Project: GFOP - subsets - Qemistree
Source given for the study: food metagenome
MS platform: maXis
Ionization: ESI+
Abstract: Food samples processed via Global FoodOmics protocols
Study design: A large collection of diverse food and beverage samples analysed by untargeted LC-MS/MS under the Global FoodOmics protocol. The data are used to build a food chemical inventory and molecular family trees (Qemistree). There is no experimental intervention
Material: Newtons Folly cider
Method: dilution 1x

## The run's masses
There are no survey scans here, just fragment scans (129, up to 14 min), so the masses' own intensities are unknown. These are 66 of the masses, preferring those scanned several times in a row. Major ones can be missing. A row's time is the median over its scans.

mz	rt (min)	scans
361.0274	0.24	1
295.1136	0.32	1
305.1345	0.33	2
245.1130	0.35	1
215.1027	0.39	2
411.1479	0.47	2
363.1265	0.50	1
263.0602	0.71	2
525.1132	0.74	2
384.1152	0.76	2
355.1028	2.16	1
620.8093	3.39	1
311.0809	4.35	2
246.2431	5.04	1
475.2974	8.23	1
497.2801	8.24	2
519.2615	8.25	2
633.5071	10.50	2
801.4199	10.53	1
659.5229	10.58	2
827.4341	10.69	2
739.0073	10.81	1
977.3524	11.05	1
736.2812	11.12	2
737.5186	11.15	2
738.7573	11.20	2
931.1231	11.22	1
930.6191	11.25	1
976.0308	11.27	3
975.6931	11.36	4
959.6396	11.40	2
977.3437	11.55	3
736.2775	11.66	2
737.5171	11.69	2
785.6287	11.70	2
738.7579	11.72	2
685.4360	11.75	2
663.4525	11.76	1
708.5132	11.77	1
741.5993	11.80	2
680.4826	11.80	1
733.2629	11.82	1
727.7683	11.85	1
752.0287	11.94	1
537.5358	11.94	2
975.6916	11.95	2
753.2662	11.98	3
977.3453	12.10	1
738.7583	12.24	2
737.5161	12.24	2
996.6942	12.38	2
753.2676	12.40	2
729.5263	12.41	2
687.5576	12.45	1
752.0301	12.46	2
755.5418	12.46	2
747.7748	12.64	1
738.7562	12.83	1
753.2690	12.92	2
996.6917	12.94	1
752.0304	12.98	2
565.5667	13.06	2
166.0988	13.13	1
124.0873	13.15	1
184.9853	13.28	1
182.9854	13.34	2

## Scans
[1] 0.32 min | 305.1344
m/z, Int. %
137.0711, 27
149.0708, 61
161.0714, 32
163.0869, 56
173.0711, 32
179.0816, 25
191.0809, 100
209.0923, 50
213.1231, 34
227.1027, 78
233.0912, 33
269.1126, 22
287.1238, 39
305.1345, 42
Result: C12H20N2O7, [M+H]+: Deoxyfructosazine or an isomer (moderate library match). OCC(O)C(O)Cc1cnc(C(O)C(O)C(O)CO)cn1.
Peak formulas, by exact mass:
  305.1345: precursor
  287.1238: C12H19N2O6+ loss of H2O
  269.1126: C12H17N2O5+ loss of 2 H2O
  233.0912: C12H13N2O3+
  227.1027: C10H15N2O4+ loss of C2H6O3
  209.0923: C10H13N2O3+
  191.0809: C10H11N2O2+
  179.0816: C9H11N2O2+
  173.0711: C10H9N2O+
  163.0869: C9H11N2O+
  161.0714: C9H9N2O+
  149.0708: C8H9N2O+
  137.0711: C7H9N2O+

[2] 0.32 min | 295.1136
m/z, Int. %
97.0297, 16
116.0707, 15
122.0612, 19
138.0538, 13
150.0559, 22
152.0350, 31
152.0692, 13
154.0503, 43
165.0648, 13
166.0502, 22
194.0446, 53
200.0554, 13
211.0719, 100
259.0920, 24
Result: Likely formula C10H18N2O8 ([M+H]+, ion C10H19N2O8+).
Peak formulas, by exact mass:
  259.0920: C10H15N2O6+ loss of 2 H2O
  211.0719: C9H11N2O4+
  200.0554: C8H10NO5+
  194.0446: C9H8NO4+
  166.0502: C8H8NO3+
  165.0648: C8H9N2O2+
  154.0503: C7H8NO3+
  152.0350: C7H6NO3+
  150.0559: C8H8NO2+
  116.0707: C5H10NO2+
Ranked candidates for C10H18N2O8 [M+H]+:
  NC(=O)CC(NC(C=O)C(O)C(O)C(O)CO)C(=O)O (in silico) (0.15)
  Fructose-asparagine, NC(=O)CC(NCC(=O)C(O)C(O)C(O)CO)C(=O)O (0.12)
  NC(=O)CC(NCC1(O)OCC(O)C(O)C1O)C(=O)O (0.05)
  not listed (0.68)

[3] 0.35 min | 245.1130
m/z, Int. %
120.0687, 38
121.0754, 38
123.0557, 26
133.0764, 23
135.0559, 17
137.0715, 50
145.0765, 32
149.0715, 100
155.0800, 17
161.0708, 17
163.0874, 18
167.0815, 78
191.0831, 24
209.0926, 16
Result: Likely formula C10H16N2O5 ([M+H]+, ion C10H17N2O5+). Likely class: Diazines.
Peak formulas, by exact mass:
  209.0926: C10H13N2O3+ loss of 2 H2O
  167.0815: C8H11N2O2+ loss of C2H6O3
  163.0874: C9H11N2O+
  161.0708: C9H9N2O+
  149.0715: C8H9N2O+
  145.0765: C9H9N2+
  137.0715: C7H9N2O+
  135.0559: C7H7N2O+
  133.0764: C8H9N2+
  123.0557: C6H7N2O+
  121.0754: C7H9N2+
  120.0687: C7H8N2+•

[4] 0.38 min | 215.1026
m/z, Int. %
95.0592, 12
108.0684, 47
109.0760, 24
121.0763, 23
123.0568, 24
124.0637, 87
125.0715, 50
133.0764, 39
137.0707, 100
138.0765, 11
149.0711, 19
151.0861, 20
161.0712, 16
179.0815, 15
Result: Likely formula C9H14N2O4 ([M+H]+, ion C9H15N2O4+). Likely class: Diazines.
Peak formulas, by exact mass:
  179.0815: C9H11N2O2+ loss of 2 H2O
  161.0712: C9H9N2O+ loss of 3 H2O
  151.0861: C8H11N2O+ loss of CH2O2 + H2O
  149.0711: C8H9N2O+
  137.0707: C7H9N2O+ loss of C2H6O3
  133.0764: C8H9N2+
  125.0715: C6H9N2O+ loss of C3H6O3
  124.0637: C6H8N2O+•
  121.0763: C7H9N2+ loss of C2H6O4
  109.0760: C6H9N2+
  108.0684: C6H8N2+•
Ranked candidates for C9H14N2O4 [M+H]+:
  1-(6-methylpyrazin-2-yl)butane-1,2,3,4-tetrol, Cc1cncc(C(O)C(O)C(O)CO)n1 (0.21)
  1-(5-methylpyrazin-2-yl)butane-1,2,3,4-tetrol, Cc1cnc(C(O)C(O)C(O)CO)cn1 (0.11)
  not listed (0.68)

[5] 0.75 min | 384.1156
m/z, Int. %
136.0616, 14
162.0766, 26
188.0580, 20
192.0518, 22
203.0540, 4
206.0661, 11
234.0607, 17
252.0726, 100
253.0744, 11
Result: [M+H]+ of S-N6-succinyladenosine (C14H17N5O8); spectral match. O=C(O)CC(Nc1ncnc2c1ncn2C1OC(CO)C(O)C1O)C(=O)O. Belongs to Purine nucleosides.
Peak formulas, by exact mass:
  252.0726: C9H10N5O4+ (piece *n1cnc2c(NC(CC(=O)O)C(=O)O)ncnc21)
  192.0518: C7H6N5O2+
  188.0580: C10H8N2O2+•
  136.0616: C5H6N5+ protonated adenine

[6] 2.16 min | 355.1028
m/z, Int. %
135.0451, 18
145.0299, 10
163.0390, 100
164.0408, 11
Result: Chlorogenic Acid, C16H18O9, [M+H]+, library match (level 2). SMILES O=C(C=Cc1ccc(O)c(O)c1)OC1CC(O)(C(=O)O)CC(O)C1O The spectrum does not separate it from Cryptochlorogenic acid (O=C(C=Cc1ccc(O)c(O)c1)OC1C(O)CC(O)(C(=O)O)CC1O).
Peak formulas, by exact mass:
  163.0390: C9H7O3+
  135.0451: C8H7O2+

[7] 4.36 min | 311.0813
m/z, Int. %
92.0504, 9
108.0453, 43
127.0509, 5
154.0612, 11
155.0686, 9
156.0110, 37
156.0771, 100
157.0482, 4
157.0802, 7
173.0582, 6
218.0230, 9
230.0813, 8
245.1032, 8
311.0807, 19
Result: [M+H]+ of C12H14N4O4S, probably Sulfadimethoxine, COc1cc(NS(=O)(=O)c2ccc(N)cc2)nc(OC)n1. Likely class: Benzene and substituted derivatives.
Peak formulas, by exact mass:
  311.0807: precursor
  245.1032: C12H13N4O2+ loss of H2O2S
  218.0230: C6H8N3O4S+ (piece *S(=O)(=O)Nc1cc(OC)nc(OC)n1)
  156.0771: C6H10N3O2+ (piece *Nc1cc(OC)nc(OC)n1)
  156.0110: C6H6NO2S+ (piece *S(=O)(=O)c1ccc(N)cc1)
  154.0612: C6H8N3O2+ (piece *Nc1cc(OC)nc(OC)n1)
  127.0509: C5H7N2O2+
  108.0453: C6H6NO+
  92.0504: C6H6N+ (piece *c1ccc(N)cc1)
Ranked candidates for C12H14N4O4S [M+H]+:
  Sulfadimethoxine, COc1cc(NS(=O)(=O)c2ccc(N)cc2)nc(OC)n1 (0.79)
  sulphamoprine, COc1cc(OC)nc(NS(=O)(=O)c2ccc(N)cc2)n1 (0.09)
  Sulfadoxine, COc1ncnc(NS(=O)(=O)c2ccc(N)cc2)c1OC (0.05)
  not listed (0.07)

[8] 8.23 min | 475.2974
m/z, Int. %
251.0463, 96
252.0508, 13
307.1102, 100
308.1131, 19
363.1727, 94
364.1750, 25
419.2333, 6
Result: Likely formula C28H43O4P ([M+H]+, ion C28H44O4P+). Likely class: Organic phosphoric acids and derivatives.
Peak formulas, by exact mass:
  419.2333: C24H36O4P+ loss of C4H8
  363.1727: C20H28O4P+
  307.1102: C16H20O4P+
  251.0463: C12H12O4P+

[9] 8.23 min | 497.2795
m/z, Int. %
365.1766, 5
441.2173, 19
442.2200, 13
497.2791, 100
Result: Elutes with scan 8, and the two masses fit one molecule, C28H43O4P, as [M+H]+ there and [M+Na]+ here. Tentatively bis(2,4-ditert-butylphenyl) hydrogen phosphate, CC(C)(C)c1ccc(OP(=O)(O)Oc2ccc(C(C)(C)C)cc2C(C)(C)C)c(C(C)(C)C)c1 (C28H43O4P, [M+Na]+). Likely class: Organic phosphoric acids and derivatives. This ion alone may not settle the call.
Peak formulas, by exact mass:
  497.2791: precursor
  441.2173: C24H35NaO4P+ loss of C4H8

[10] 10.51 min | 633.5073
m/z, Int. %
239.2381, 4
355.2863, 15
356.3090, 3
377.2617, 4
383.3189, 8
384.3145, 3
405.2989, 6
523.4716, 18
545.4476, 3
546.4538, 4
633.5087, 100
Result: Likely formula C37H70O6 ([M+Na]+, ion C37H70NaO6+). Likely class: Glycerolipids.
Peak formulas, by exact mass:
  633.5087: precursor
  405.2989: C23H42NaO4+
  355.2863: C21H39O4+
  239.2381: C16H31O+

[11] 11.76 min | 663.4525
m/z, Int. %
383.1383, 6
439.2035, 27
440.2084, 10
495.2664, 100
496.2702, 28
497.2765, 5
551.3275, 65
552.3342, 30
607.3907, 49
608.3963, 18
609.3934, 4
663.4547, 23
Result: [M+H]+ of Tris(2,4-di-tert-butylphenyl)phosphate (C42H63O4P); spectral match. CC(C)(C)c1ccc(OP(=O)(Oc2ccc(C(C)(C)C)cc2C(C)(C)C)Oc2ccc(C(C)(C)C)cc2C(C)(C)C)c(C(C)(C)C)c1.
Peak formulas, by exact mass:
  663.4547: precursor
  607.3907: C38H56O4P+ loss of C4H8
  552.3342: C34H49O4P+•
  551.3275: C34H48O4P+
  495.2664: C30H40O4P+
  439.2035: C26H32O4P+
  383.1383: C22H24O4P+

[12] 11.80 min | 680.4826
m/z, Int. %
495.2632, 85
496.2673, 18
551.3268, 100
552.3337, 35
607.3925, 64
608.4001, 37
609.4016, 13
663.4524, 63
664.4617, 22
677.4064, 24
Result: Elutes with scan 11, and together they fit one molecule, C42H63O4P, as [M+H]+ there and [M+NH4]+ here. [M+NH4]+ of C42H63O4P, probably Tris(2,4-di-tert-butylphenyl)phosphate, CC(C)(C)c1ccc(OP(=O)(Oc2ccc(C(C)(C)C)cc2C(C)(C)C)Oc2ccc(C(C)(C)C)cc2C(C)(C)C)c(C(C)(C)C)c1.
Peak formulas, by exact mass:
  664.4617: C42H65O4P+•
  663.4524: C42H64O4P+ loss of NH3
  608.4001: C38H57O4P+•
  607.3925: C38H56O4P+ loss of C4H11N
  552.3337: C34H49O4P+•
  551.3268: C34H48O4P+
  495.2632: C30H40O4P+
Ranked candidates for C42H63O4P [M+NH4]+:
  Tris(2,4-di-tert-butylphenyl)phosphate, CC(C)(C)c1ccc(OP(=O)(Oc2ccc(C(C)(C)C)cc2C(C)(C)C)Oc2ccc(C(C)(C)C)cc2C(C)(C)C)c(C(C)(C)C)c1 (0.80)
  not listed (0.20)

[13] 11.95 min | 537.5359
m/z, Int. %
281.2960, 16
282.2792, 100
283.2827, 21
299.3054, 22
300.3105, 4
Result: [M+H]+ of C34H68N2O2; a weak lead is N-[2-(hexadecanoylamino)ethyl]hexadecanamide, CCCCCCCCCCCCCCCC(=O)NCCNC(=O)CCCCCCCCCCCCCCC or something close to it. Likely class: Fatty Acyls.
Peak formulas, by exact mass:
  299.3054: C18H39N2O+
  282.2792: C18H36NO+
  281.2960: C18H37N2+

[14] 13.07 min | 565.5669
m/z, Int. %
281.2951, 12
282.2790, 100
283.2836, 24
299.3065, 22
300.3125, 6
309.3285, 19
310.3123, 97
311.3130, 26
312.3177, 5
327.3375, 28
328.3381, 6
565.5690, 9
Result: [M+H]+ of C36H72N2O2; a weak lead is N-[2-(hexadecanoylamino)ethyl]octadecanamide, CCCCCCCCCCCCCCCCCC(=O)NCCNC(=O)CCCCCCCCCCCCCCC or something close to it. Likely class: Fatty Acyls.
Peak formulas, by exact mass:
  565.5690: precursor
  327.3375: C20H43N2O+
  310.3123: C20H40NO+
  309.3285: C20H41N2+
  299.3065: C18H39N2O+
  282.2790: C18H36NO+
  281.2951: C18H37N2+

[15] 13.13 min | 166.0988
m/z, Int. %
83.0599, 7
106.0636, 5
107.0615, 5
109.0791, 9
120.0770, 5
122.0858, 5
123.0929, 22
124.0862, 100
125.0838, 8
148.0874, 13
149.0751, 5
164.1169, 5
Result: Likely formula C8H11N3O ([M+H]+, ion C8H12N3O+).
Peak formulas, by exact mass:
  148.0874: C8H10N3+ loss of H2O
  124.0862: C6H10N3+ loss of C2H2O
  107.0615: C6H7N2+ loss of C2H5NO
  83.0599: C4H7N2+ loss of C4H5NO

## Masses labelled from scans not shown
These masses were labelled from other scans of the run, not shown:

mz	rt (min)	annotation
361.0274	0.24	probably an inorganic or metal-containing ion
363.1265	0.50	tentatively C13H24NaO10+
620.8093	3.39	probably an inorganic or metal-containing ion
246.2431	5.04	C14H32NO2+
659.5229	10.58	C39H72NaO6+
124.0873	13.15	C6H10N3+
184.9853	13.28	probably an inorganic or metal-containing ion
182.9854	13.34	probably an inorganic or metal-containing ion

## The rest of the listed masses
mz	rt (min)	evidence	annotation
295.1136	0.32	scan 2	probably C10H18N2O8 [M+H]+
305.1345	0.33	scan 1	tentatively Deoxyfructosazine or an isomer, C12H20N2O7 [M+H]+
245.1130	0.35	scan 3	probably C10H16N2O5 [M+H]+
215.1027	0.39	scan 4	probably C9H14N2O4 [M+H]+
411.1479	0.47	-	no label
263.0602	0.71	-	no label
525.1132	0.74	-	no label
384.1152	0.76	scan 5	putatively S-N6-succinyladenosine, C14H17N5O8 [M+H]+
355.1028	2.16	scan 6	putatively Chlorogenic Acid or an isomer, C16H18O9 [M+H]+
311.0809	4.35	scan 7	likely Sulfadimethoxine, C12H14N4O4S [M+H]+, often an added standard
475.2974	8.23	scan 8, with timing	probably [M+H]+ of the molecule that gives 497.2801 (C28H43O4P), usually a lab contaminant
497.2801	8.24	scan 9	tentatively bis(2,4-ditert-butylphenyl) hydrogen phosphate, C28H43O4P [M+Na]+, usually a lab contaminant
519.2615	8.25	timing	probably [M+2Na-H]+ of the molecule that gives 497.2801 (C28H43O4P), usually a lab contaminant
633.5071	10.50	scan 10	probably C37H70O6 [M+Na]+
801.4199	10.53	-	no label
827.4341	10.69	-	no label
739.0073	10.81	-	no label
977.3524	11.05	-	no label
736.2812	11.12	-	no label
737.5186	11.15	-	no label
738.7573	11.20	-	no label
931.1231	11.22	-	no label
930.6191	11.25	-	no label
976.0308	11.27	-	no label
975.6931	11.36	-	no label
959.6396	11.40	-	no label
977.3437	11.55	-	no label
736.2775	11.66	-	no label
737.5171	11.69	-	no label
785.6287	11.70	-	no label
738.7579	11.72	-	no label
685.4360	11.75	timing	probably [M+Na]+ of the molecule that gives 663.4525 (putatively Tris(2,4-di-tert-butylphenyl)phosphate), usually a lab contaminant
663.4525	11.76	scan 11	putatively Tris(2,4-di-tert-butylphenyl)phosphate, C42H63O4P [M+H]+, usually a lab contaminant
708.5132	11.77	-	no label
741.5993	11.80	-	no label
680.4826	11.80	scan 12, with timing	probably [M+NH4]+ of the molecule that gives 663.4525 (putatively Tris(2,4-di-tert-butylphenyl)phosphate), usually a lab contaminant
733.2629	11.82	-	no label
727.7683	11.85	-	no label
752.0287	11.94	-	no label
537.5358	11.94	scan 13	tentatively N-[2-(hexadecanoylamino)ethyl]hexadecanamide or an isomer, C34H68N2O2 [M+H]+, usually a lab contaminant
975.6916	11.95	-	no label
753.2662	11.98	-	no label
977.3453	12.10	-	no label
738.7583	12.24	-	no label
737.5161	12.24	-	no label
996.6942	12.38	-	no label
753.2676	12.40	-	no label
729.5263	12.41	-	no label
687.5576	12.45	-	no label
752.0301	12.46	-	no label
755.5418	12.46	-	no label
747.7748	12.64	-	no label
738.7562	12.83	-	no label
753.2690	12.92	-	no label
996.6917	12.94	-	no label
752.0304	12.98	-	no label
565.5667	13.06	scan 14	tentatively N-[2-(hexadecanoylamino)ethyl]octadecanamide or an isomer, C36H72N2O2 [M+H]+, usually a lab contaminant
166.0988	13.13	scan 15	probably C8H11N3O [M+H]+

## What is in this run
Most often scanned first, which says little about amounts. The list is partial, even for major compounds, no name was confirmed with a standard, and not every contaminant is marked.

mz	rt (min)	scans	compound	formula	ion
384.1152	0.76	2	putatively S-N6-succinyladenosine	C14H17N5O8	[M+H]+
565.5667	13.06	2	tentatively N-[2-(hexadecanoylamino)ethyl]octadecanamide or an isomer, usually a lab contaminant	C36H72N2O2	[M+H]+
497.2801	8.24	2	tentatively bis(2,4-ditert-butylphenyl) hydrogen phosphate, usually a lab contaminant	C28H43O4P	[M+Na]+
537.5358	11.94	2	tentatively N-[2-(hexadecanoylamino)ethyl]hexadecanamide or an isomer, usually a lab contaminant	C34H68N2O2	[M+H]+
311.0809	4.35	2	likely Sulfadimethoxine, often an added standard	C12H14N4O4S	[M+H]+
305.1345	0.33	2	tentatively Deoxyfructosazine or an isomer	C12H20N2O7	[M+H]+
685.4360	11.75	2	putatively Tris(2,4-di-tert-butylphenyl)phosphate, usually a lab contaminant	C42H63O4P	probably [M+Na]+
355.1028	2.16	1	putatively Chlorogenic Acid or an isomer	C16H18O9	[M+H]+